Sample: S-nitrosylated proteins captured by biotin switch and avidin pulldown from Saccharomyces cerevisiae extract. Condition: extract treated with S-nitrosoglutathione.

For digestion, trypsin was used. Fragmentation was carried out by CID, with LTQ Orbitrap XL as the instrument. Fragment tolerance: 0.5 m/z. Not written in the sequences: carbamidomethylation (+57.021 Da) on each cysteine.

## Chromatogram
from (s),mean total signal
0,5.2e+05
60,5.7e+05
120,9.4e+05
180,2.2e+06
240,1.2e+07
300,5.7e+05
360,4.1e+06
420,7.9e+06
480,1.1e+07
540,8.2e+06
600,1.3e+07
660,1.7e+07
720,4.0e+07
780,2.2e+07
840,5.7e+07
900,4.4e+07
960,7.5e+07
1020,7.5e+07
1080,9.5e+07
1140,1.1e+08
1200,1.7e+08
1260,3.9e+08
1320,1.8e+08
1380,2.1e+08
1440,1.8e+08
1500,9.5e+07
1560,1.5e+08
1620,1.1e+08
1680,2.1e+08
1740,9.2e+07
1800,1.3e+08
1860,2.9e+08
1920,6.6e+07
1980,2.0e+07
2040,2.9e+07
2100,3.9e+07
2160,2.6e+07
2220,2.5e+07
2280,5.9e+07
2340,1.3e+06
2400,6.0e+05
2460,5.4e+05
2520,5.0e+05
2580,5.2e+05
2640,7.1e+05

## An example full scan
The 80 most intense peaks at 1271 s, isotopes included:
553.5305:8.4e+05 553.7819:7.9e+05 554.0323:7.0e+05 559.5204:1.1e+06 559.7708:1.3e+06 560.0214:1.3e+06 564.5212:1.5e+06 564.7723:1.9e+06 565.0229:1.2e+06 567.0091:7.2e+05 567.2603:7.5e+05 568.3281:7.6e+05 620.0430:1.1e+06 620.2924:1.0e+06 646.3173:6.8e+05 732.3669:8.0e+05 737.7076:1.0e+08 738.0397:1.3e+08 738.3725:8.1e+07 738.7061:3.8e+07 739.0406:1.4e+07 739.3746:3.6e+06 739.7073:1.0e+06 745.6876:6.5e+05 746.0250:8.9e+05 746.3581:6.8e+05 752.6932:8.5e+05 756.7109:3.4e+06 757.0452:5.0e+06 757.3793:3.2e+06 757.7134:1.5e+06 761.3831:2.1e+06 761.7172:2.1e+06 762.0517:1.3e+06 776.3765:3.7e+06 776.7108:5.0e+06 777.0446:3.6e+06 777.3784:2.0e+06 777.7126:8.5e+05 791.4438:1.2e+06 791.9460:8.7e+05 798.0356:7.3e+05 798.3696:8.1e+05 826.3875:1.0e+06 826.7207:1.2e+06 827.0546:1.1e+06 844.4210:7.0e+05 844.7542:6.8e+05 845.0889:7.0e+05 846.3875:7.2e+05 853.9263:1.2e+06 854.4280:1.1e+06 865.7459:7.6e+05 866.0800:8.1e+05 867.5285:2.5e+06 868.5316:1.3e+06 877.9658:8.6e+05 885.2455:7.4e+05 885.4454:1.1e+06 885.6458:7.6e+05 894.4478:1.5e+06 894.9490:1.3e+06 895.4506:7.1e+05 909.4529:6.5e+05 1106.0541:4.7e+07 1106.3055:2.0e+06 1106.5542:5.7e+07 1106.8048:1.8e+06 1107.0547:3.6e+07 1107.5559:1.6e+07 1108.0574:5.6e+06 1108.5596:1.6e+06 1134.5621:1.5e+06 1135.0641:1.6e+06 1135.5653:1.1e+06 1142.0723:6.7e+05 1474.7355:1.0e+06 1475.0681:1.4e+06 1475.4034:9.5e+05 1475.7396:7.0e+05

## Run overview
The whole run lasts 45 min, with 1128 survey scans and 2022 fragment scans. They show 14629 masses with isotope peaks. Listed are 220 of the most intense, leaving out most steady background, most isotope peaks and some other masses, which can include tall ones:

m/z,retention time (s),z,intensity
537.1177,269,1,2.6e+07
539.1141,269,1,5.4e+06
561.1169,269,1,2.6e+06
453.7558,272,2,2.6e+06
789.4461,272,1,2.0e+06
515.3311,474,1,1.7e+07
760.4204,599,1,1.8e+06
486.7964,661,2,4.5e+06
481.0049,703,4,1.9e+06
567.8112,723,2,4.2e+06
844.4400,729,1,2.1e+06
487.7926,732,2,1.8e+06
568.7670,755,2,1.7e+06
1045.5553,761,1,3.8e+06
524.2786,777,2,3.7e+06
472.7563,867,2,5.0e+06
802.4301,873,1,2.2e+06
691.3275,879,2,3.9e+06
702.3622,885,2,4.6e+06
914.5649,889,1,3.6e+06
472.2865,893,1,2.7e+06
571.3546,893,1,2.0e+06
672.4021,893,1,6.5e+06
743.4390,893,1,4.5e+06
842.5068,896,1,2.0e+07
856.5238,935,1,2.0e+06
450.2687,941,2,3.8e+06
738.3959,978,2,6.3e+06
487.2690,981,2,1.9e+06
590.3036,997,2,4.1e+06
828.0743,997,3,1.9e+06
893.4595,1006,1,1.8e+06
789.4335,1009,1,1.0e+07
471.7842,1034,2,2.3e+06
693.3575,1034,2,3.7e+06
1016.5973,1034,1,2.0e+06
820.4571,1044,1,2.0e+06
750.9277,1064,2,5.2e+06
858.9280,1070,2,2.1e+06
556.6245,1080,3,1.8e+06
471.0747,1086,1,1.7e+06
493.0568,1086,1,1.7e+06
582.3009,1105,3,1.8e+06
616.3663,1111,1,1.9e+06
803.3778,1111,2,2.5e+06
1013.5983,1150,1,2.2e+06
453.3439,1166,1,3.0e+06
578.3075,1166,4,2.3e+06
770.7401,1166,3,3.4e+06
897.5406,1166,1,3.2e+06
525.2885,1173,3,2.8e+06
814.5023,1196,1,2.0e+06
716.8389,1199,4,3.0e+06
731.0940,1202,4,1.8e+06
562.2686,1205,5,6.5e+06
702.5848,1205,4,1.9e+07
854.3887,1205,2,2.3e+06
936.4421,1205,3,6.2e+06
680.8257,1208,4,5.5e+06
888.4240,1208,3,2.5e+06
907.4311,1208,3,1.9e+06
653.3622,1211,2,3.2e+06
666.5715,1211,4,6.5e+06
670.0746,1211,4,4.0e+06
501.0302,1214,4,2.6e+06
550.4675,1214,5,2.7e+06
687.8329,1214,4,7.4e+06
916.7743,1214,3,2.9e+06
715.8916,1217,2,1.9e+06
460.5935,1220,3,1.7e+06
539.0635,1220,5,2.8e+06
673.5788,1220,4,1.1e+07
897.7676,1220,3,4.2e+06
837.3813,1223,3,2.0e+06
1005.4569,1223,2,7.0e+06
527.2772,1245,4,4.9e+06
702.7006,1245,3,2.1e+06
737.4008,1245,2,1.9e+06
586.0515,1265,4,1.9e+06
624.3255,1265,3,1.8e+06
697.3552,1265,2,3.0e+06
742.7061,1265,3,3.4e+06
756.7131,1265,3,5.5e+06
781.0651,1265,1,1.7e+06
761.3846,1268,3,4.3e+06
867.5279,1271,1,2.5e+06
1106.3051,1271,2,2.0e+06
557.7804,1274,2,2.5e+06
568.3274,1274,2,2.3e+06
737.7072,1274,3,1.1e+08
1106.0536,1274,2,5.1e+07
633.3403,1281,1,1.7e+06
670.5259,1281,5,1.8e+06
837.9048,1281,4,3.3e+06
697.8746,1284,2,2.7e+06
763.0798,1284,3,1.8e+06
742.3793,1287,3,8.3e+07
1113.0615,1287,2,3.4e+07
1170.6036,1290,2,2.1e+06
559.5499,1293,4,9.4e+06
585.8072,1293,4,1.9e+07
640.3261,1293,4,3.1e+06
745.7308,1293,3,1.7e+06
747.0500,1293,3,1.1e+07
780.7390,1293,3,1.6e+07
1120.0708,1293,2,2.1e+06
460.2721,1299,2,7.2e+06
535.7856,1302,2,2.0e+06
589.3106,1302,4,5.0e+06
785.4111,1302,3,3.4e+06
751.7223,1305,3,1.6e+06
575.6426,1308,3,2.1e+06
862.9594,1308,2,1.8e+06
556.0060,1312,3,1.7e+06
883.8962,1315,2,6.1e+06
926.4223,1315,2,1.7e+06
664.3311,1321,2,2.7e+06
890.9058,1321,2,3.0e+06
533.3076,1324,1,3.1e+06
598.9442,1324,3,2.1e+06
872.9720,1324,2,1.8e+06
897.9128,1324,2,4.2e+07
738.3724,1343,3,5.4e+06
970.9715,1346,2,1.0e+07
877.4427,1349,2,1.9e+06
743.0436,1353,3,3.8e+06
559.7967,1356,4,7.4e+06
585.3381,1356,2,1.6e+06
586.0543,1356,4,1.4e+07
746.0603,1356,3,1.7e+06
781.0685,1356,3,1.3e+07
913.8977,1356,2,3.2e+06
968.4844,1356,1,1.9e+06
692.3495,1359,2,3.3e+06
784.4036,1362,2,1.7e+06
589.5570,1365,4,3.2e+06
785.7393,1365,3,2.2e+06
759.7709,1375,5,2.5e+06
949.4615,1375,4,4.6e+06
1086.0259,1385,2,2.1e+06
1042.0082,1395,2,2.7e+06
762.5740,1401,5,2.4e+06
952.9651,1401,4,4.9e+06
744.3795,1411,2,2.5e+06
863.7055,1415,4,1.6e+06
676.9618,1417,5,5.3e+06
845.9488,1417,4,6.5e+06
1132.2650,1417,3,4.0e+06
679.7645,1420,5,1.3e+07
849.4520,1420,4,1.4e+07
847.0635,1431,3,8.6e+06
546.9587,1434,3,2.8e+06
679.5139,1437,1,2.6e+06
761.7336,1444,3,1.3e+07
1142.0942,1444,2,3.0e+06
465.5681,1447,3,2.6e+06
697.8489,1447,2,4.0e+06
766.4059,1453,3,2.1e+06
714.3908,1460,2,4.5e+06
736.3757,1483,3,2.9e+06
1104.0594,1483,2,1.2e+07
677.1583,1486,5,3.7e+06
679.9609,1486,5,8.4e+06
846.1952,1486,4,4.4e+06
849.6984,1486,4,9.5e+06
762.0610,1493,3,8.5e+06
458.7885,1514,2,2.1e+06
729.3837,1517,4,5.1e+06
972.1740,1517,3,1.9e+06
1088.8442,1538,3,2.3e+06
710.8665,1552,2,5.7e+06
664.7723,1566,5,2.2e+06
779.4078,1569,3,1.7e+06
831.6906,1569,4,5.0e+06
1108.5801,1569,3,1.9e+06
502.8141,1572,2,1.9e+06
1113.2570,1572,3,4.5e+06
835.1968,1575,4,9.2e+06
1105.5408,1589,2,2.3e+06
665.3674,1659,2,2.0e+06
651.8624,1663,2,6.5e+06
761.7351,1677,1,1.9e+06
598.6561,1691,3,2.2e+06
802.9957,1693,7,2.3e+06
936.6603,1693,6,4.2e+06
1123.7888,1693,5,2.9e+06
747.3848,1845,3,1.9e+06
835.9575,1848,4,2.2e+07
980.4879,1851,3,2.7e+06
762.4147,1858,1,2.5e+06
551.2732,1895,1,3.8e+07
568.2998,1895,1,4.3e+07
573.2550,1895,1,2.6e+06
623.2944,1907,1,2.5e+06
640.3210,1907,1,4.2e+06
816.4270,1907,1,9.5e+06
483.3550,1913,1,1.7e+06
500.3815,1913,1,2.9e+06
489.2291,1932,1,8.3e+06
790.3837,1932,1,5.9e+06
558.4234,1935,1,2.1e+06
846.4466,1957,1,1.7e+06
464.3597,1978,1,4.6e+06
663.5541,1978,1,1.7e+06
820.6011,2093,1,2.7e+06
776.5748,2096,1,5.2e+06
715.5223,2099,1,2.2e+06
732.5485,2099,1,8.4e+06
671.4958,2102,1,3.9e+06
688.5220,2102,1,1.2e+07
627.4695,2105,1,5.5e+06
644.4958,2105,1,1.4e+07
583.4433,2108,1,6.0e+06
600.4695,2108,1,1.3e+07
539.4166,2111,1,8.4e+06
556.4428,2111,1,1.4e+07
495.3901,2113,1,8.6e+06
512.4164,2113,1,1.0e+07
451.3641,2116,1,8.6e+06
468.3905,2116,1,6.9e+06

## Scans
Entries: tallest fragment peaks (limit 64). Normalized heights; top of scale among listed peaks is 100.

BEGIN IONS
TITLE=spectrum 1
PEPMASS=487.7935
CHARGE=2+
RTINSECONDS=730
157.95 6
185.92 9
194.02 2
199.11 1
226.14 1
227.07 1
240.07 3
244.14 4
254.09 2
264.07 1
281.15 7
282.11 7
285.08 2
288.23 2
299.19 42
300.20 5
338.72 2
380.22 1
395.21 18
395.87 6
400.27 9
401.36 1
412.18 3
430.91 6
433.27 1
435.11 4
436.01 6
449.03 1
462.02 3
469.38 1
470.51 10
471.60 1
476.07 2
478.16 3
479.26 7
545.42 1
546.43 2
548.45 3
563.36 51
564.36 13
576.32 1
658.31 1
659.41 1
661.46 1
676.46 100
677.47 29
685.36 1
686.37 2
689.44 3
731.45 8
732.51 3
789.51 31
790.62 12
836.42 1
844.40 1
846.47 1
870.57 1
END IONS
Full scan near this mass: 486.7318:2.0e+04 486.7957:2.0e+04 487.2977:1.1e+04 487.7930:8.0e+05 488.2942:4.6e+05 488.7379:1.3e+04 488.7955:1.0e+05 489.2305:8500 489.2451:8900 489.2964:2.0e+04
Possible identities:
#1 NAILYRPK - almost certain
Peak assignments:
| m/z | ion |
|---|---|
| 185.92 | b2 |
| 244.14 | y2 |
| 281.15 | b3-H2O |
| 299.19 | b3 |
| 395.21 | b4-NH3 |
| 400.27 | y3 |
| 401.36 | y3 M+1 |
| 412.18 | b4 |
| 430.91 | y7++ |
| 563.36 | y4 |
| 564.36 | y4 M+1 |
| 676.46 | y5 |
| 677.47 | y5 M+1 |
| 731.45 | b6 |
| 732.51 | b6 M+1 |
| 789.51 | y6 |
| 790.62 | y6 M+1 |

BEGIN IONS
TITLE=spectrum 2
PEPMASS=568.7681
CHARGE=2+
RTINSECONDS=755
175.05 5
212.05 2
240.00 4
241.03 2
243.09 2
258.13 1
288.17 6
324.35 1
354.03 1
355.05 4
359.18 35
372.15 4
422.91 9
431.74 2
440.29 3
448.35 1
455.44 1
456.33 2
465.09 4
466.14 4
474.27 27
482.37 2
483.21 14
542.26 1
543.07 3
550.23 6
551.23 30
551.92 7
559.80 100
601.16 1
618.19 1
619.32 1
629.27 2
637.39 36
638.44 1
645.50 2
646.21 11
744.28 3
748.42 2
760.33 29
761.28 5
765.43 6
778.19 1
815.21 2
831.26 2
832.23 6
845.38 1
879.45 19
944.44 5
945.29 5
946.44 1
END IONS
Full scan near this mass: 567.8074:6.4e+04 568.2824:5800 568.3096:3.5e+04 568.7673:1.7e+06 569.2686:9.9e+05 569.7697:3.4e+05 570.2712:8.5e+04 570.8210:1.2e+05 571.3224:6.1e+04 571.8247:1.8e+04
Possible identities:
#1 QENQYDALR - almost certain
Peak assignments:
| m/z | ion |
|---|---|
| 175.05 | y1 |
| 240.00 | b2-H2O |
| 258.13 | b2 |
| 288.17 | y2 |
| 355.05 | b3-NH3 |
| 359.18 | y3 |
| 372.15 | b3 |
| 440.29 | y7++ |
| 456.33 | y4-H2O |
| 474.27 | y4 |
| 483.21 | b4-NH3 |
| 559.80 | prec-H2O++ |
| 637.39 | y5 |
| 638.44 | y5 M+1 |
| 646.21 | b5-NH3 |
| 748.42 | y6-NH3 |
| 760.33 | b6-H2O |
| 765.43 | y6 |
| 832.23 | b7-NH3 |
| 879.45 | y7 |
| 944.44 | b8-H2O |

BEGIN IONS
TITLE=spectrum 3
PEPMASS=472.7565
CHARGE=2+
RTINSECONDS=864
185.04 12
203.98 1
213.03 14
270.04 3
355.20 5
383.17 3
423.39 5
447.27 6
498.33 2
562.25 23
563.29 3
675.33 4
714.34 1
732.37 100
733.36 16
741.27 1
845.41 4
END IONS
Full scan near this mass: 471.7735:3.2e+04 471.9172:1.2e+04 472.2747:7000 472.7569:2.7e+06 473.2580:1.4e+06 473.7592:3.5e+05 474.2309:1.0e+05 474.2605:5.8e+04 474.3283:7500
Possible identities:
#1 VLGIDGGEGK - almost certain
Peak assignments:
| m/z | ion |
|---|---|
| 185.04 | a2 |
| 203.98 | y2 |
| 213.03 | b2 |
| 270.04 | b3 |
| 355.20 | a4 |
| 383.17 | b4 |
| 423.39 | y9++ |
| 447.27 | y5 |
| 498.33 | b5 |
| 562.25 | y6 |
| 563.29 | y6 M+1 |
| 675.33 | y7 |
| 714.34 | y8-H2O |
| 732.37 | y8 |
| 733.36 | y8 M+1 |
| 741.27 | b8 |
| 845.41 | y9 |

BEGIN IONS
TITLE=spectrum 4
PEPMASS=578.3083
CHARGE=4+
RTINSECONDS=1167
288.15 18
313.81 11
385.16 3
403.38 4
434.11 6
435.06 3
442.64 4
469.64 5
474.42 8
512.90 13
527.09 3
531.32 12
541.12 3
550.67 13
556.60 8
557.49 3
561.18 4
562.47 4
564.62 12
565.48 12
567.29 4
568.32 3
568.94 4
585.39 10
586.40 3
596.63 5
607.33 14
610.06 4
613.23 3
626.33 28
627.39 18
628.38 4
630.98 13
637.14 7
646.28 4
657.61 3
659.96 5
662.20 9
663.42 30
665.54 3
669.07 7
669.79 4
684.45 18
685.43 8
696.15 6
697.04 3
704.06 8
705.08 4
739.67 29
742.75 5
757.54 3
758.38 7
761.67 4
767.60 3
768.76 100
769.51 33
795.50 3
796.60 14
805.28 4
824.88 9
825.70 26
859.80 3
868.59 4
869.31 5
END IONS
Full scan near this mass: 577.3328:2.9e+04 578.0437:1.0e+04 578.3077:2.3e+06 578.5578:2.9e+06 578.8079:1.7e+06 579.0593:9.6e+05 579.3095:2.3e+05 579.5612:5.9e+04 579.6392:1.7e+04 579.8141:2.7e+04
Possible identities:
#1 RIDTVVISAQHADEISTADLR - almost certain
Peak assignments:
| m/z | ion |
|---|---|
| 288.15 | y2 |
| 403.38 | y3 |
| 474.42 | y4 |
| 512.90 | b14+++ |
| 550.67 | b15+++ |
| 585.39 | b5 |
| 586.40 | b5 M+1 |
| 662.20 | y6 |
| 684.45 | b6 |
| 685.43 | b6 M+1 |
| 704.06 | b13++ |
| 768.76 | b14++ |
| 824.88 | b15++ |

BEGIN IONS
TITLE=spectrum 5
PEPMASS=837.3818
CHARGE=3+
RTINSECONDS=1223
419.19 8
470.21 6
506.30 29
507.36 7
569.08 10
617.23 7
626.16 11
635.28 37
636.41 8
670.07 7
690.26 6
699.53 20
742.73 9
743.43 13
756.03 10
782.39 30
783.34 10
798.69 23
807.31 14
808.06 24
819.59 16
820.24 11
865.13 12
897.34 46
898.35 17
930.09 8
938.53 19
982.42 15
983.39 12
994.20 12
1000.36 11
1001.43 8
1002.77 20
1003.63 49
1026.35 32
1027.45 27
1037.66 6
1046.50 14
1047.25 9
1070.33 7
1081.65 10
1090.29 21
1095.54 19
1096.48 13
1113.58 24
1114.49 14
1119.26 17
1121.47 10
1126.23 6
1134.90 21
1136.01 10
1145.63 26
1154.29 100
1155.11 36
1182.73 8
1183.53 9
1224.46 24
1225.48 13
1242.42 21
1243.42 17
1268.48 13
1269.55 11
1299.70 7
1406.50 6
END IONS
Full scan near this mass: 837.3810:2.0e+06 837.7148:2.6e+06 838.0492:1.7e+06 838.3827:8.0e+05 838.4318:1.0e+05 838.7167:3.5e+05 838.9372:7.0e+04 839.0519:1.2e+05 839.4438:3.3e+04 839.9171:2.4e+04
Possible identities:
#1 EIETYHNLLEGGQEDFESSGAGK - almost certain
Peak assignments:
| m/z | ion |
|---|---|
| 419.19 | y5 |
| 506.30 | y6 |
| 507.36 | y6 M+1 |
| 617.23 | y7-H2O |
| 635.28 | y7 |
| 636.41 | y7 M+1 |
| 670.07 | b12-H2O++ |
| 690.26 | y14-H2O++ |
| 699.53 | y14++ |
| 742.73 | b13++ |
| 756.03 | y15++ |
| 782.39 | y8 |
| 783.34 | y8 M+1 |
| 807.31 | b14++ |
| 865.13 | b15++ |
| 897.34 | y9 |
| 898.35 | y9 M+1 |
| 982.42 | b8-H2O |
| 983.39 | b8-H2O M+1 |
| 1000.36 | b8 |
| 1001.43 | b8 M+1 |
| 1002.77 | b17++ |
| 1026.35 | y10 |
| 1037.66 | b18-H2O++ |
| 1046.50 | b18++ |
| 1070.33 | y20++ |
| 1090.29 | b19++ |
| 1095.54 | b9-H2O |
| 1096.48 | b9-H2O M+1 |
| 1113.58 | b9 |
| 1114.49 | b9 M+1 |
| 1134.90 | y21++ |
| 1154.29 | b21++ or y11 |
| 1182.73 | b22++ |
| 1242.42 | b10 |
| 1243.42 | b10 M+1 |
| 1268.48 | y13 |
| 1269.55 | y13 M+1 |
| 1299.70 | b11 |

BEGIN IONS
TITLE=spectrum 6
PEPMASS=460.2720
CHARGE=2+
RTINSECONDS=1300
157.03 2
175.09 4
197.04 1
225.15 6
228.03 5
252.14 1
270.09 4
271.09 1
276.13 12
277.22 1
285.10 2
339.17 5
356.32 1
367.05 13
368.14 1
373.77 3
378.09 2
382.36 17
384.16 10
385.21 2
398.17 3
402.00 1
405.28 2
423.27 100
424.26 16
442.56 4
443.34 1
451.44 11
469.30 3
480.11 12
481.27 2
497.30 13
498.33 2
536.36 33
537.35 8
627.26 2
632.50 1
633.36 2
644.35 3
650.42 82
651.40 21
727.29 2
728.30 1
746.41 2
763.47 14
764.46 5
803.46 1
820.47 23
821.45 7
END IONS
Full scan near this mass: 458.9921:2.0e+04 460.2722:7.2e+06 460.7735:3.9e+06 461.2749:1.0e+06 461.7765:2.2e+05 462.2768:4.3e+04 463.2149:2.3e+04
Possible identities:
#1 VGINIFTR - almost certain
Peak assignments:
| m/z | ion |
|---|---|
| 175.09 | y1 |
| 270.09 | b3 |
| 276.13 | y2 |
| 382.36 | y6++ |
| 384.16 | b4 |
| 385.21 | b4 M+1 |
| 423.27 | y3 |
| 424.26 | y3 M+1 |
| 451.44 | prec-H2O++ |
| 469.30 | a5 |
| 497.30 | b5 |
| 498.33 | b5 M+1 |
| 536.36 | y4 |
| 537.35 | y4 M+1 |
| 627.26 | b6-NH3 |
| 644.35 | b6 |
| 650.42 | y5 |
| 651.40 | y5 M+1 |
| 763.47 | y6 |
| 764.46 | y6 M+1 |
| 820.47 | y7 |
| 821.45 | y7 M+1 |

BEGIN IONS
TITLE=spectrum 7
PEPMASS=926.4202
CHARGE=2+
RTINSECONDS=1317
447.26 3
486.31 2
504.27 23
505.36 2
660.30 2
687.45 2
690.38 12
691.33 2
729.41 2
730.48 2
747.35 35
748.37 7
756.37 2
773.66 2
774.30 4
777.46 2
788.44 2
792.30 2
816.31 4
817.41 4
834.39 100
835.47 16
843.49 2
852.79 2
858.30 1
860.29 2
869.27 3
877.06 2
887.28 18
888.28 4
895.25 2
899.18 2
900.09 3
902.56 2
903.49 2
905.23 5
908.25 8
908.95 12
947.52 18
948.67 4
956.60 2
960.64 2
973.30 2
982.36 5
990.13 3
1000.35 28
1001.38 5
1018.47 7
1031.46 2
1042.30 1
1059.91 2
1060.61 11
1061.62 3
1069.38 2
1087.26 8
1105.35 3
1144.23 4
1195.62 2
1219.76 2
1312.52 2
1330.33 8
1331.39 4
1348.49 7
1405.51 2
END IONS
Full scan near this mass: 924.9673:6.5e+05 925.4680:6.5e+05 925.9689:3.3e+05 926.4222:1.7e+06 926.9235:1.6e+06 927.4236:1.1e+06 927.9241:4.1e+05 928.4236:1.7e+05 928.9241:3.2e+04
Possible identities:
#1 QVFEICQEAGQHM[+15.9949]MK - about even
#2 QVFEICQEAGQHMM[+15.9949]K - less likely
Positional isomers that this scan does not fully resolve.
Peak assignments (first sequence):
| m/z | ion |
|---|---|
| 504.27 | b4 |
| 505.36 | b4 M+1 |
| 690.38 | y5 |
| 691.33 | y5 M+1 |
| 729.41 | y6-H2O |
| 747.35 | y6 |
| 748.37 | y6 M+1 |
| 777.46 | b6 |
| 887.28 | b7-H2O |
| 947.52 | y8 |
| 948.67 | y8 M+1 |
| 1105.35 | b9 |
| 1348.49 | y11 |

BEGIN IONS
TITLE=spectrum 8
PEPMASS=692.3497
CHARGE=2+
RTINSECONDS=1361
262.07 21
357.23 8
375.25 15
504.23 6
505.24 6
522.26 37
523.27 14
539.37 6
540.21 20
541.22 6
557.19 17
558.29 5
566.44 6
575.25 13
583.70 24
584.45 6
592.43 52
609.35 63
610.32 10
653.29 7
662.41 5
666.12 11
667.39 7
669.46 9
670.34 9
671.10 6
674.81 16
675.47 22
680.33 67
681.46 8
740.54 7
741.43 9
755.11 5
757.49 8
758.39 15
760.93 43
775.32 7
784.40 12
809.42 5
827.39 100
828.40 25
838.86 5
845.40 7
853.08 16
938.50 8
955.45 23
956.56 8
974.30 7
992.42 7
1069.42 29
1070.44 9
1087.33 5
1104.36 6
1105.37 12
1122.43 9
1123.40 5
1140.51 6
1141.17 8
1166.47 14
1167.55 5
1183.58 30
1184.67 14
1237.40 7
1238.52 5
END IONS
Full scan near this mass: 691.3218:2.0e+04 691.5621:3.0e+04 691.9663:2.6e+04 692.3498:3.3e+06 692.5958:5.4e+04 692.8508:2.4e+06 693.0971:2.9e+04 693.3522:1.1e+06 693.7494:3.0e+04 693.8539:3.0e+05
Possible identities:
#1 SLNNQFASFIDK - almost certain
Peak assignments:
| m/z | ion |
|---|---|
| 262.07 | y2 |
| 357.23 | y3-H2O |
| 375.25 | y3 |
| 504.23 | y4-H2O |
| 505.24 | y4-NH3 |
| 522.26 | y4 |
| 523.27 | y4 M+1 |
| 539.37 | b5-H2O |
| 540.21 | b5-NH3 |
| 541.22 | b5-NH3 M+1 |
| 557.19 | b5 |
| 558.29 | b5 M+1 |
| 592.43 | y10++ |
| 609.35 | y5 |
| 610.32 | y5 M+1 |
| 662.41 | y6-H2O |
| 680.33 | y6 |
| 681.46 | y6 M+1 |
| 758.39 | b7-NH3 |
| 775.32 | b7 |
| 809.42 | y7-H2O |
| 827.39 | y7 |
| 828.40 | y7 M+1 |
| 845.40 | b8-NH3 |
| 938.50 | y8-NH3 |
| 955.45 | y8 |
| 956.56 | y8 M+1 |
| 992.42 | b9-NH3 |
| 1069.42 | y9 |
| 1070.44 | y9 M+1 |
| 1122.43 | b10 |
| 1123.40 | b10 M+1 |
| 1166.47 | y10-NH3 |
| 1167.55 | y10-NH3 M+1 |
| 1183.58 | y10 |
| 1184.67 | y10 M+1 |

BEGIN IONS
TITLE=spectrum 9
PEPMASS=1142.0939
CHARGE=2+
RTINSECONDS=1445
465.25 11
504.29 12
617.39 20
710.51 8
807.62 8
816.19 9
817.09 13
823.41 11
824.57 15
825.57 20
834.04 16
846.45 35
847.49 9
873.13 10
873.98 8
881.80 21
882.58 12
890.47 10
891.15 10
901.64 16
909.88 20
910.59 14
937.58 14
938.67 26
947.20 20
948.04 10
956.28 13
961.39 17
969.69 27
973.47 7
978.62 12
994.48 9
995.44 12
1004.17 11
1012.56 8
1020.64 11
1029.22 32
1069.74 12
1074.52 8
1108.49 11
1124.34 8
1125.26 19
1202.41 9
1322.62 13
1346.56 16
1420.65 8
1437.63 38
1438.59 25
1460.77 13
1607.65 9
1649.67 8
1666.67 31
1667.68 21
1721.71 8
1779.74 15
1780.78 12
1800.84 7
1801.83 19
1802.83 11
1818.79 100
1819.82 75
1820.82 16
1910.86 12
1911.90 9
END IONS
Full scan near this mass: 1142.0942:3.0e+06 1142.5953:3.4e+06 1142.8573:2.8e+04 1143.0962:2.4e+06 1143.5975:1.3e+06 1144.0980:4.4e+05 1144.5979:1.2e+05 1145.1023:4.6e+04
Possible identities:
#1 IITHPNFNGNTLDNDIMLIK - almost certain
Peak assignments:
| m/z | ion |
|---|---|
| 465.25 | b4 |
| 504.29 | y4 |
| 617.39 | y5 |
| 823.41 | b7 |
| 834.04 | b15++ |
| 846.45 | y7 |
| 847.49 | y7 M+1 |
| 890.47 | b16++ |
| 909.88 | y16++ |
| 961.39 | y8 |
| 978.62 | y17++ |
| 994.48 | b9 |
| 1012.56 | b18++ |
| 1029.22 | y18++ |
| 1074.52 | y9 |
| 1108.49 | b10 |
| 1322.62 | b12 |
| 1346.56 | y12 |
| 1420.65 | b13-NH3 |
| 1437.63 | b13 |
| 1438.59 | b13 M+1 |
| 1460.77 | y13 |
| 1607.65 | y14 |
| 1649.67 | b15-NH3 |
| 1666.67 | b15 |
| 1667.68 | b15 M+1 |
| 1721.71 | y15 |
| 1779.74 | b16 |
| 1780.78 | b16 M+1 |
| 1800.84 | y16-H2O |
| 1801.83 | y16-NH3 |
| 1802.83 | y16-NH3 M+1 |
| 1818.79 | y16 |
| 1819.82 | y16 M+1 |
| 1910.86 | b17 |
| 1911.90 | b17 M+1 |

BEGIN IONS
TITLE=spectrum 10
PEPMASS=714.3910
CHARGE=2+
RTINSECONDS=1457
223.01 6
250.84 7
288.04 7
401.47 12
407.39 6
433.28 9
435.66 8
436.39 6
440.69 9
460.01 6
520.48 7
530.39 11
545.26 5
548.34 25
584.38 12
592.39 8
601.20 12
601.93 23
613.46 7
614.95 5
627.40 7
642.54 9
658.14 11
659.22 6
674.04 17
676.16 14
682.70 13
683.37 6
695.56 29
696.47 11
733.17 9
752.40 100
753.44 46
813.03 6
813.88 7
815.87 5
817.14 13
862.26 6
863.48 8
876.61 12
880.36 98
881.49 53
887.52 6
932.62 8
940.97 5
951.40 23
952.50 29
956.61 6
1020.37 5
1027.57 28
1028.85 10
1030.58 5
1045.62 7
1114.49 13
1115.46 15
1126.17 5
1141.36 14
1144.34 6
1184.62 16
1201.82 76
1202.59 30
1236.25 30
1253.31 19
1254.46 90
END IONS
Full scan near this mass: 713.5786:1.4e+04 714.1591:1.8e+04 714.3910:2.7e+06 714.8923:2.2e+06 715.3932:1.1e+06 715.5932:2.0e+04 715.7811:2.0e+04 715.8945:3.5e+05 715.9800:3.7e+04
Possible identities:
#1 IISYAQGFM[+15.9949]LIR - almost certain
Peak assignments:
| m/z | ion |
|---|---|
| 288.04 | y2 |
| 401.47 | y3 |
| 440.69 | y7++ |
| 520.48 | a5 |
| 530.39 | b5-H2O or y4-H2O |
| 548.34 | y4 or b5 |
| 601.20 | y10++ |
| 658.14 | y11++ or b6-H2O |
| 676.16 | b6 |
| 695.56 | y5 |
| 696.47 | y5 M+1 |
| 733.17 | b7 |
| 752.40 | y6 |
| 753.44 | y6 M+1 |
| 863.48 | b8-NH3 or y7-NH3 |
| 880.36 | y7 |
| 881.49 | y7 M+1 |
| 951.40 | y8 |
| 1027.57 | b9 |
| 1114.49 | y9 |
| 1184.62 | y10-NH3 |
| 1201.82 | y10 |

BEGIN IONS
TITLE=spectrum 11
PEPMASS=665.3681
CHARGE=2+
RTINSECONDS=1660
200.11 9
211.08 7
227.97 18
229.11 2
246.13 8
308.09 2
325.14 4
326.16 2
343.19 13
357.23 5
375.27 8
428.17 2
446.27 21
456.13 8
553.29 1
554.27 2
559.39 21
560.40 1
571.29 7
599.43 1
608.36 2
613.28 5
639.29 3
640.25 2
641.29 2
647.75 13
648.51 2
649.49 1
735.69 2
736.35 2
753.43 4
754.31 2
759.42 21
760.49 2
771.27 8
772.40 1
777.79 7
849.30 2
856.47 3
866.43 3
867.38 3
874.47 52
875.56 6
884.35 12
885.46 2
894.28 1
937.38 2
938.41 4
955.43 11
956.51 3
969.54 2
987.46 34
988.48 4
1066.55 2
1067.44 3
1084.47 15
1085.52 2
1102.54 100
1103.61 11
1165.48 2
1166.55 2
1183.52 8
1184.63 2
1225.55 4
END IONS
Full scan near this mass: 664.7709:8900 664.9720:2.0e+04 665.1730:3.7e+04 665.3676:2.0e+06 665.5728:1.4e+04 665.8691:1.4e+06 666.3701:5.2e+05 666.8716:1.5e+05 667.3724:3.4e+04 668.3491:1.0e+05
Possible identities:
#1 NLDLDSIIAEVK - almost certain
Peak assignments:
| m/z | ion |
|---|---|
| 200.11 | a2 |
| 211.08 | b2-NH3 |
| 227.97 | b2 |
| 246.13 | y2 |
| 325.14 | b3-H2O |
| 343.19 | b3 |
| 357.23 | y3-H2O |
| 375.27 | y3 |
| 446.27 | y4 |
| 456.13 | b4 |
| 559.39 | y5 |
| 560.40 | y5 M+1 |
| 571.29 | b5 |
| 641.29 | b6-NH3 |
| 753.43 | b7-H2O |
| 759.42 | y7 |
| 760.49 | y7 M+1 |
| 771.27 | b7 |
| 772.40 | b7 M+1 |
| 866.43 | b8-H2O |
| 867.38 | b8-NH3 |
| 874.47 | y8 |
| 875.56 | y8 M+1 |
| 884.35 | b8 |
| 885.46 | b8 M+1 |
| 937.38 | b9-H2O |
| 938.41 | b9-NH3 |
| 955.43 | b9 |
| 956.51 | b9 M+1 |
| 987.46 | y9 |
| 988.48 | y9 M+1 |
| 1066.55 | b10-H2O |
| 1067.44 | b10-NH3 |
| 1084.47 | b10 |
| 1102.54 | y10 |
| 1103.61 | y10 M+1 |
| 1165.48 | b11-H2O |
| 1183.52 | b11 |
| 1184.63 | b11 M+1 |

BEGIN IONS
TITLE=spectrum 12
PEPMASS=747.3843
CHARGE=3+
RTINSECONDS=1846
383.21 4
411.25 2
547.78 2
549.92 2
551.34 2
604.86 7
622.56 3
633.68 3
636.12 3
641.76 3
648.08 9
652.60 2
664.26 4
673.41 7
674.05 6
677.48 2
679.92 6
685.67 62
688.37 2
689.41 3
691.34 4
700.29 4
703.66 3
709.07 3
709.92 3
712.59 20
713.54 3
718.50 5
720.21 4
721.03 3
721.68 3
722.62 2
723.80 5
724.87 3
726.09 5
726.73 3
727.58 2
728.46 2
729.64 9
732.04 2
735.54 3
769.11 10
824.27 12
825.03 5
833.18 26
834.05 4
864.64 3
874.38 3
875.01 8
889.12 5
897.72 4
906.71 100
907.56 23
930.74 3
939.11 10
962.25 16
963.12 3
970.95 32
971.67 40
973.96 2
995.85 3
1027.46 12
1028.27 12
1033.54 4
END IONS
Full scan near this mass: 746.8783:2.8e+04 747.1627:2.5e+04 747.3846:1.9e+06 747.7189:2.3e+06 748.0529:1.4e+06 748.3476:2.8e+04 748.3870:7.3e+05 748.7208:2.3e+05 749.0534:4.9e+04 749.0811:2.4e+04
Possible identities:
#1 ADLEM[+15.9949]QIESLTEELAYLKK - almost certain
Peak assignments:
| m/z | ion |
|---|---|
| 551.34 | y4 |
| 648.08 | y11++ |
| 685.67 | y17+++ |
| 712.59 | y12++ |
| 735.54 | y6 |
| 769.11 | y13++ |
| 824.27 | y14-H2O++ or y14-NH3++ |
| 833.18 | y14++ |
| 864.64 | y7 |
| 906.71 | y15++ |
| 962.25 | y16-H2O++ |
| 970.95 | y16++ |
| 1027.46 | y17++ |
| 1033.54 | b9 |

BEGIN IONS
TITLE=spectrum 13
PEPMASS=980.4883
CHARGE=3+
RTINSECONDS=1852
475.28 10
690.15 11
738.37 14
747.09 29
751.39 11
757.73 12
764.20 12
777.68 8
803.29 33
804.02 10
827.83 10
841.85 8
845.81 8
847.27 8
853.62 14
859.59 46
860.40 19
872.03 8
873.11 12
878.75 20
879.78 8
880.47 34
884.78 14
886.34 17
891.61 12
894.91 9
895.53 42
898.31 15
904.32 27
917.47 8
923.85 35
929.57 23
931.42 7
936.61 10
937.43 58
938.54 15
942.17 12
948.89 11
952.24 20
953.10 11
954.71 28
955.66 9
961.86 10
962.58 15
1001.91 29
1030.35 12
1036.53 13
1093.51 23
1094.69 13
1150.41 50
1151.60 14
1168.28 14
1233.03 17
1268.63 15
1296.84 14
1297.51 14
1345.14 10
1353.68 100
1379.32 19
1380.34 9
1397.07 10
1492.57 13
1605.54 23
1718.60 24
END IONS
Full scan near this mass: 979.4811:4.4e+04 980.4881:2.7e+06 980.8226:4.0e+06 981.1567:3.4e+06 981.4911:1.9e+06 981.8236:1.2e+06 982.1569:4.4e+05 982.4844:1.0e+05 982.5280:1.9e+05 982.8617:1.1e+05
Possible identities:
#1 NM[+15.9949]ITGTSQADCAILIIAGGVGEFEAGISK - almost certain
Peak assignments:
| m/z | ion |
|---|---|
| 475.28 | y5 |
| 747.09 | b14++ |
| 751.39 | y7 |
| 803.29 | b15++ |
| 859.59 | b16++ |
| 873.11 | y18++ |
| 880.47 | y8 |
| 886.34 | b17-H2O++ |
| 895.53 | b17++ |
| 923.85 | b18++ |
| 937.43 | y9 |
| 938.54 | y9 M+1 |
| 952.24 | b19++ |
| 1030.35 | b21++ |
| 1036.53 | y10 |
| 1093.51 | y11 |
| 1094.69 | y11 M+1 |
| 1150.41 | y12 |
| 1151.60 | y12 M+1 |
| 1168.28 | b23++ |
| 1233.03 | b24++ or y25++ |
| 1268.63 | b25++ |
| 1297.51 | b26++ |
| 1353.68 | b27++ |
| 1379.32 | b13 |
| 1380.34 | b13 M+1 |
| 1397.07 | b28++ |
| 1492.57 | b14 |
| 1605.54 | b15 |
| 1718.60 | b16 |

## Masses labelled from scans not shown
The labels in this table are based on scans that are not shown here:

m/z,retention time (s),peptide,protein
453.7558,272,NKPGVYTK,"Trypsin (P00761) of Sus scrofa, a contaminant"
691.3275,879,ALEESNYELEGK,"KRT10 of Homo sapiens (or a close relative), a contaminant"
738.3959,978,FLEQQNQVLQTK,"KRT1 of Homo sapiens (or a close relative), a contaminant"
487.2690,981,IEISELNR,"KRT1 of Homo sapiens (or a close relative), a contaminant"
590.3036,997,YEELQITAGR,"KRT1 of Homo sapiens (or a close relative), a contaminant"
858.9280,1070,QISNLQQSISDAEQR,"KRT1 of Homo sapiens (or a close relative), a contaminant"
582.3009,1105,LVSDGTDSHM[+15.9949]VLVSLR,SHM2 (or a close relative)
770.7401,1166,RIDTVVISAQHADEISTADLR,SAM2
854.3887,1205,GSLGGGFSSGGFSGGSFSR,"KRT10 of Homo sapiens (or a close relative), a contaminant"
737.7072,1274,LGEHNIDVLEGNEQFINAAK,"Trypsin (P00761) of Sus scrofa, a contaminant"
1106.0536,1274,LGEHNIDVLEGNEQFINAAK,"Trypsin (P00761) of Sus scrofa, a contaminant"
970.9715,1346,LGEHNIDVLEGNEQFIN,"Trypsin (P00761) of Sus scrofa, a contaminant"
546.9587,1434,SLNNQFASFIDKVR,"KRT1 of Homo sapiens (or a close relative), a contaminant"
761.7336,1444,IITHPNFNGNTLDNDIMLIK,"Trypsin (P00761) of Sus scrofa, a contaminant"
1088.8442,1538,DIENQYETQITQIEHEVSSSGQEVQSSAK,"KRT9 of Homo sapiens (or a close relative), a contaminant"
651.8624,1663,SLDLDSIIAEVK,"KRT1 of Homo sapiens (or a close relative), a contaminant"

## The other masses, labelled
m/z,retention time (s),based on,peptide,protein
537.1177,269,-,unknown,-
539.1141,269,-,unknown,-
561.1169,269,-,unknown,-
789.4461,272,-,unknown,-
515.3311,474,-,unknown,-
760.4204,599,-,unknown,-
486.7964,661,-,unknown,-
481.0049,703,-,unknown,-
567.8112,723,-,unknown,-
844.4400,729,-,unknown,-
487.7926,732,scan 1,NAILYRPK,SHM2
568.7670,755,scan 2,QENQYDALR,YHB1
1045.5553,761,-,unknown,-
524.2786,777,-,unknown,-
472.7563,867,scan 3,VLGIDGGEGK,ADH1
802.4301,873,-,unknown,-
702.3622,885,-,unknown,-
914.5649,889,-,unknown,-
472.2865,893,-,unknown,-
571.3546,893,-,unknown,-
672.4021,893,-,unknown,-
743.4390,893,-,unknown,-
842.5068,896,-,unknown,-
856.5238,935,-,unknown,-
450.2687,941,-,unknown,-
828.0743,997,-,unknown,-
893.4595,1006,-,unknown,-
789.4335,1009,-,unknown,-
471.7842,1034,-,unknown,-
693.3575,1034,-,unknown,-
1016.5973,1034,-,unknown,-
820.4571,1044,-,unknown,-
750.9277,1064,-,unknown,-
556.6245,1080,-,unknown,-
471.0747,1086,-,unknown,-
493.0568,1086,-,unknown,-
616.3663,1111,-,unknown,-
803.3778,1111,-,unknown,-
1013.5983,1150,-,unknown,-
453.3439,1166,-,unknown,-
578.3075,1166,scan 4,RIDTVVISAQHADEISTADLR,SAM2
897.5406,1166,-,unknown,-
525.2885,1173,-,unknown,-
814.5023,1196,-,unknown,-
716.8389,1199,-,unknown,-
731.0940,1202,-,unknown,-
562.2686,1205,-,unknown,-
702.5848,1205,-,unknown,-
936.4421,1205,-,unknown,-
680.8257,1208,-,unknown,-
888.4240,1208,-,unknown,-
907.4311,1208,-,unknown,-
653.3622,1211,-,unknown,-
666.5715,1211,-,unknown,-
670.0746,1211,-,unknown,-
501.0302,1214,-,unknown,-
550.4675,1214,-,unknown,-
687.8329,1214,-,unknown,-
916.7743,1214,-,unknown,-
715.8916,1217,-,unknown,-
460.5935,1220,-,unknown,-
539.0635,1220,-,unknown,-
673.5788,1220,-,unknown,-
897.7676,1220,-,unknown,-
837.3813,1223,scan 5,EIETYHNLLEGGQEDFESSGAGK,"KRT9 of Homo sapiens (or a close relative), a contaminant"
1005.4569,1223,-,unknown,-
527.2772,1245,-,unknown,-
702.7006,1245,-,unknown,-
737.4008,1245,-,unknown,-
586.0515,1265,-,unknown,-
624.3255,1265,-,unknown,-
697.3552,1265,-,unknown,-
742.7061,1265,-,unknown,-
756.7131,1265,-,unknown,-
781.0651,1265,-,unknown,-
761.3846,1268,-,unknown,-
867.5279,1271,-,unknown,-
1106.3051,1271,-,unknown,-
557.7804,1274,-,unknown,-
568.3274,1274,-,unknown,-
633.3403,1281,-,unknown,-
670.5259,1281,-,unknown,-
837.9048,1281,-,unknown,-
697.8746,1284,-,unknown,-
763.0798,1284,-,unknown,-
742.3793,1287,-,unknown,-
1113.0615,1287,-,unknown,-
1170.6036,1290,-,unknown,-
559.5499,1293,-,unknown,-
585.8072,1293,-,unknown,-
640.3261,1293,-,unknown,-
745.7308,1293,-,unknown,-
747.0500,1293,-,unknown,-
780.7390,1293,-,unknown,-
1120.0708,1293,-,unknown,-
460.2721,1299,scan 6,VGINIFTR,"AVD of Gallus gallus, a contaminant"
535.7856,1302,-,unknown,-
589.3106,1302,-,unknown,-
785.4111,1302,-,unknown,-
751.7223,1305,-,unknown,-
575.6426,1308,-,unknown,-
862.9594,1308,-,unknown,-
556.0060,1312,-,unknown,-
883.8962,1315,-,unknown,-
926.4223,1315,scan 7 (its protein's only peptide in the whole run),QVFEICQEAGQHM[+15.9949]MK (only a guess),"SEC39, if the peptide is right (rests on one peptide)"
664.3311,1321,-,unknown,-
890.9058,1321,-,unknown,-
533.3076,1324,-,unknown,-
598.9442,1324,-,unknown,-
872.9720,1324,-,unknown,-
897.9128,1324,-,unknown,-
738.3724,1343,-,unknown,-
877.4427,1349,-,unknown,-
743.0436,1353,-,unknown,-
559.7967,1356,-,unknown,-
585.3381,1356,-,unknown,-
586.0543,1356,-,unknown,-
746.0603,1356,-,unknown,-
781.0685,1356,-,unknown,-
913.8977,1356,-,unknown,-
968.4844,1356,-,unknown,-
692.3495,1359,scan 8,SLNNQFASFIDK,"KRT1 of Homo sapiens (or a close relative), a contaminant"
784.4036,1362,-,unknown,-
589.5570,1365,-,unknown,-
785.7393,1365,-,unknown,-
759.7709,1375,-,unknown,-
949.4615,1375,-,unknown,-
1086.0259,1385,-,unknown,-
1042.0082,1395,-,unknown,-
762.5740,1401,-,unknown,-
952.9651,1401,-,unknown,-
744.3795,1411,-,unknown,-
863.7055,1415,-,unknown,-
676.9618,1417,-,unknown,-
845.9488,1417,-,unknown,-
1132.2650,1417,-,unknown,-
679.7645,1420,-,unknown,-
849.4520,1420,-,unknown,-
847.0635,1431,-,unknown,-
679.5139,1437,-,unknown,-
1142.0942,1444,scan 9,IITHPNFNGNTLDNDIMLIK,"Trypsin (P00761) of Sus scrofa, a contaminant"
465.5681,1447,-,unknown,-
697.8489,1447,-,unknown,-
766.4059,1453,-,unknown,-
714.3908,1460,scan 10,IISYAQGFM[+15.9949]LIR,GND1 (or a close relative)
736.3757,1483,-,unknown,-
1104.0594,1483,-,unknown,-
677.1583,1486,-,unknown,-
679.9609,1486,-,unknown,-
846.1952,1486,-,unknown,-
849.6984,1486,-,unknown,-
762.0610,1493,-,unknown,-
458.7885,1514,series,"likely an ethoxylated polymer, in a series 44.026 Da apart in neutral mass",-
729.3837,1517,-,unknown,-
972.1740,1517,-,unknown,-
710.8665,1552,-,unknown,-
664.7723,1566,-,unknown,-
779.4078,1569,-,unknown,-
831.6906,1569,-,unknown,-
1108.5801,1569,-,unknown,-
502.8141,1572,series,"likely an ethoxylated polymer, in a series 44.026 Da apart in neutral mass",-
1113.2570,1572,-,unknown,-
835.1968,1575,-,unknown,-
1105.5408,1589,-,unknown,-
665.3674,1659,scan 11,NLDLDSIIAEVK,"KRT2 of Homo sapiens (or a close relative), a contaminant"
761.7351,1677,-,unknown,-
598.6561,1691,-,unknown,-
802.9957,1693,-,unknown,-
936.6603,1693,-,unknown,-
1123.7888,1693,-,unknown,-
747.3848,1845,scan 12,ADLEM[+15.9949]QIESLTEELAYLKK,"KRT10 of Homo sapiens (or a close relative), a contaminant"
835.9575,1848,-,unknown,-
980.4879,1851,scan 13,NM[+15.9949]ITGTSQADCAILIIAGGVGEFEAGISK,TEF1
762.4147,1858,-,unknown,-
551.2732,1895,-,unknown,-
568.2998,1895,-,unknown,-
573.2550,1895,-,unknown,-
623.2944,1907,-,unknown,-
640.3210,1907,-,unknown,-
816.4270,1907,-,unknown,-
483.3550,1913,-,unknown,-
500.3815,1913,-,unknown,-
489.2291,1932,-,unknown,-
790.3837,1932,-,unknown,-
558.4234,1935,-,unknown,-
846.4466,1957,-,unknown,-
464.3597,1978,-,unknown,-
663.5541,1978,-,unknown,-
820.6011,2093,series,"likely an ethoxylated polymer, in a series 44.026 Da apart in neutral mass",-
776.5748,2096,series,"likely an ethoxylated polymer, in a series 44.026 Da apart in neutral mass",-
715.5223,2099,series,"likely an ethoxylated polymer, in a series 44.026 Da apart in neutral mass",-
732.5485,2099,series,"likely an ethoxylated polymer, in a series 44.026 Da apart in neutral mass",-
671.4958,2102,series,"likely an ethoxylated polymer, in a series 44.026 Da apart in neutral mass",-
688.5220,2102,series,"likely an ethoxylated polymer, in a series 44.026 Da apart in neutral mass",-
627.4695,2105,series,"likely an ethoxylated polymer, in a series 44.026 Da apart in neutral mass",-
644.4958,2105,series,"likely an ethoxylated polymer, in a series 44.026 Da apart in neutral mass",-
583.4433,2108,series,"likely an ethoxylated polymer, in a series 44.026 Da apart in neutral mass",-
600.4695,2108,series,"likely an ethoxylated polymer, in a series 44.026 Da apart in neutral mass",-
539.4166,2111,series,"likely an ethoxylated polymer, in a series 44.026 Da apart in neutral mass",-
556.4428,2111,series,"likely an ethoxylated polymer, in a series 44.026 Da apart in neutral mass",-
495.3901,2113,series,"likely an ethoxylated polymer, in a series 44.026 Da apart in neutral mass",-
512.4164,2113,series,"likely an ethoxylated polymer, in a series 44.026 Da apart in neutral mass",-
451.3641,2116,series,"likely an ethoxylated polymer, in a series 44.026 Da apart in neutral mass",-
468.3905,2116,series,"likely an ethoxylated polymer, in a series 44.026 Da apart in neutral mass",-

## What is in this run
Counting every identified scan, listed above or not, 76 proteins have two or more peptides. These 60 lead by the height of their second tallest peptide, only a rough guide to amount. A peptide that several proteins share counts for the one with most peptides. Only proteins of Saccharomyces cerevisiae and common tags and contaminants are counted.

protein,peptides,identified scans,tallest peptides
"Trypsin (P00761, Sus scrofa), a common contaminant",8,21,1.1e+08 5.3e+07 1.3e+07
"Pyruvate kinase 1 (CDC19, P00549)",36,47,2.7e+07 2.4e+07 2.3e+07
"Elongation factor 1-alpha (TEF1, P02994)",19,32,2.1e+07 2.1e+07 1.8e+07
"Alcohol dehydrogenase 1 (ADH1, P00330)",17,19,3.4e+07 2.0e+07 1.7e+07
"Pyruvate decarboxylase isozyme 1 (PDC1, P06169)",25,40,1.7e+07 1.6e+07 1.4e+07
"S-adenosylmethionine synthase 2 (SAM2, P19358)",21,30,1.2e+07 9.0e+06 8.5e+06
"Large ribosomal subunit protein uL4A (RPL4A, P10664)",13,21,8.8e+06 8.3e+06 8.0e+06
"6-phosphogluconate dehydrogenase, decarboxylating 1 (GND1, P38720)",24,29,1.1e+07 8.2e+06 7.2e+06
"Keratin, type II cytoskeletal 1 (KRT1, P04264, Homo sapiens), a common contaminant",22,24,6.5e+06 6.3e+06 4.1e+06
"Ketol-acid reductoisomerase, mitochondrial (ILV5, P06168)",15,19,7.0e+06 5.5e+06 4.9e+06
"Ribosome-associated molecular chaperone SSB1 (SSB1, P11484)",21,25,5.5e+06 5.3e+06 5.0e+06
"ATP-dependent RNA helicase eIF4A (TIF1, P10081)",11,11,5.8e+06 4.6e+06 4.4e+06
"Serine hydroxymethyltransferase, cytosolic (SHM2, P37291)",25,28,9.5e+06 4.1e+06 3.6e+06
"Flavohemoprotein (YHB1, P39676)",10,11,5.7e+06 4.0e+06 3.7e+06
"Actin (ACT1, P60010)",17,21,4.7e+06 3.6e+06 2.2e+06
"S-adenosylmethionine synthase 1 (SAM1, P10659)",6,6,3.8e+06 2.9e+06 6.9e+05
"Homocitrate synthase, cytosolic isozyme (LYS20, P48570)",14,15,3.7e+06 2.8e+06 2.6e+06
"Hexokinase-2 (HXK2, P04807)",11,12,6.7e+06 2.4e+06 2.3e+06
"Heat shock protein SSA2 (SSA2, P10592)",11,12,2.8e+06 2.4e+06 1.7e+06
"Keratin, type I cytoskeletal 9 (KRT9, P35527, Homo sapiens), a common contaminant",14,19,4.3e+06 2.3e+06 2.0e+06
"Keratin, type I cytoskeletal 10 (KRT10, P13645, Homo sapiens), a common contaminant",14,16,3.9e+06 2.3e+06 2.2e+06
"Large ribosomal subunit protein uL3 (RPL3, P14126)",17,21,4.5e+06 2.2e+06 2.0e+06
"D-2-hydroxyglutarate--pyruvate transhydrogenase DLD3 (DLD3, P39976)",11,12,2.4e+06 2.2e+06 1.4e+06
"Adenosylhomocysteinase (SAH1, P39954)",14,17,3.4e+06 2.1e+06 1.7e+06
"Homoisocitrate dehydrogenase, mitochondrial (LYS12, P40495)",9,9,2.2e+06 2.1e+06 1.6e+06
"Mannose-1-phosphate guanyltransferase (PSA1, P41940)",6,6,3.2e+06 1.6e+06 1.5e+06
"Magnesium-activated aldehyde dehydrogenase, cytosolic (ALD6, P54115)",9,10,1.7e+06 1.5e+06 1.5e+06
"Amidophosphoribosyltransferase (ADE4, P04046)",6,6,1.7e+06 1.5e+06 1.3e+06
"Avidin (AVD, P02701, Gallus gallus), a common contaminant",5,5,7.2e+06 1.5e+06 9.5e+05
"Elongation factor 2 (EFT1, P32324)",13,14,1.7e+06 1.3e+06 1.3e+06
"GMP synthase [glutamine-hydrolyzing] (GUA1, P38625)",6,6,1.6e+06 1.3e+06 3.7e+05
"Obg-like ATPase 1 (OLA1, P38219)",5,5,1.5e+06 1.3e+06 6.6e+05
"Acetyl-CoA acetyltransferase (ERG10, P41338)",4,4,1.4e+06 1.3e+06 1.2e+06
"Saccharopine dehydrogenase [NADP(+), L-glutamate-forming] (LYS9, P38999)",10,11,1.3e+06 1.2e+06 8.8e+05
"Phospho-2-dehydro-3-deoxyheptonate aldolase, tyrosine-inhibited (ARO4, P32449)",7,8,1.5e+06 1.2e+06 8.1e+05
"Enolase 2 (ENO2, P00925)",6,6,1.7e+06 1.1e+06 1.1e+06
"NADP-specific glutamate dehydrogenase 1 (GDH1, P07262)",5,5,1.1e+06 1.1e+06 8.7e+05
"Elongation factor 1-gamma 2 (TEF4, P36008)",2,2,1.2e+06 1.1e+06
"Branched-chain-amino-acid aminotransferase, mitochondrial (BAT1, P38891)",2,2,1.1e+06 9.8e+05
"D-3-phosphoglycerate dehydrogenase 2 (SER33, P40510)",8,8,1.0e+06 9.2e+05 8.4e+05
"Phosphoribosylaminoimidazole carboxylase (ADE2, P21264)",6,6,1.1e+06 8.7e+05 6.2e+05
"Serine--tRNA ligase, cytoplasmic (SES1, P07284)",3,3,1.2e+06 8.5e+05 4.5e+05
"Saccharopine dehydrogenase [NAD(+), L-lysine-forming] (LYS1, P38998)",4,4,8.0e+05 7.6e+05 5.8e+05
"Phosphoglycerate kinase (PGK1, P00560)",4,4,1.7e+06 7.3e+05 3.8e+05
"Keratin, type II cytoskeletal 2 epidermal (KRT2, P35908, Homo sapiens), a common contaminant",6,6,2.0e+06 7.2e+05 6.1e+05
"Farnesyl pyrophosphate synthase (ERG20, P08524)",5,5,9.4e+05 7.2e+05 2.9e+05
"ATP-dependent RNA helicase DED1 (DED1, P06634)",5,5,7.8e+05 7.1e+05 2.1e+05
"Argininosuccinate synthase (ARG1, P22768)",4,4,1.9e+06 7.0e+05 6.1e+05
"Glutamine synthetase (GLN1, P32288)",4,4,9.4e+05 6.4e+05 4.8e+05
"Fructose-bisphosphate aldolase (FBA1, P14540)",2,2,9.2e+05 5.8e+05
"Sterol 24-C-methyltransferase ERG6 (ERG6, P25087)",3,3,8.0e+05 5.7e+05 3.3e+05
"Mitochondrial import receptor subunit TOM40 (TOM40, P23644)",3,3,7.2e+05 5.5e+05 5.1e+05
"Ribonucleoside-diphosphate reductase small chain 2 (RNR4, P49723)",2,2,7.7e+05 5.5e+05
"Aspartate-semialdehyde dehydrogenase (HOM2, P13663)",4,4,6.2e+05 5.1e+05 4.9e+05
"Dihydroxy-acid dehydratase, mitochondrial (ILV3, P39522)",4,4,5.8e+05 4.8e+05 4.5e+05
"Protein ARG5,6, mitochondrial (ARG5,6, Q01217)",2,2,4.8e+05 4.7e+05
"Squalene synthase ERG9 (ERG9, P29704)",2,2,9.8e+05 4.6e+05
"Keratin, type I cytoskeletal 14 (KRT14, P02533, Homo sapiens), a common contaminant",3,3,8.2e+05 4.5e+05 1.9e+05
"Phosphoserine aminotransferase (SER1, P33330)",2,2,6.1e+05 4.2e+05
"Deoxyhypusine synthase (DYS1, P38791)",3,3,5.2e+05 3.8e+05 5.5e+04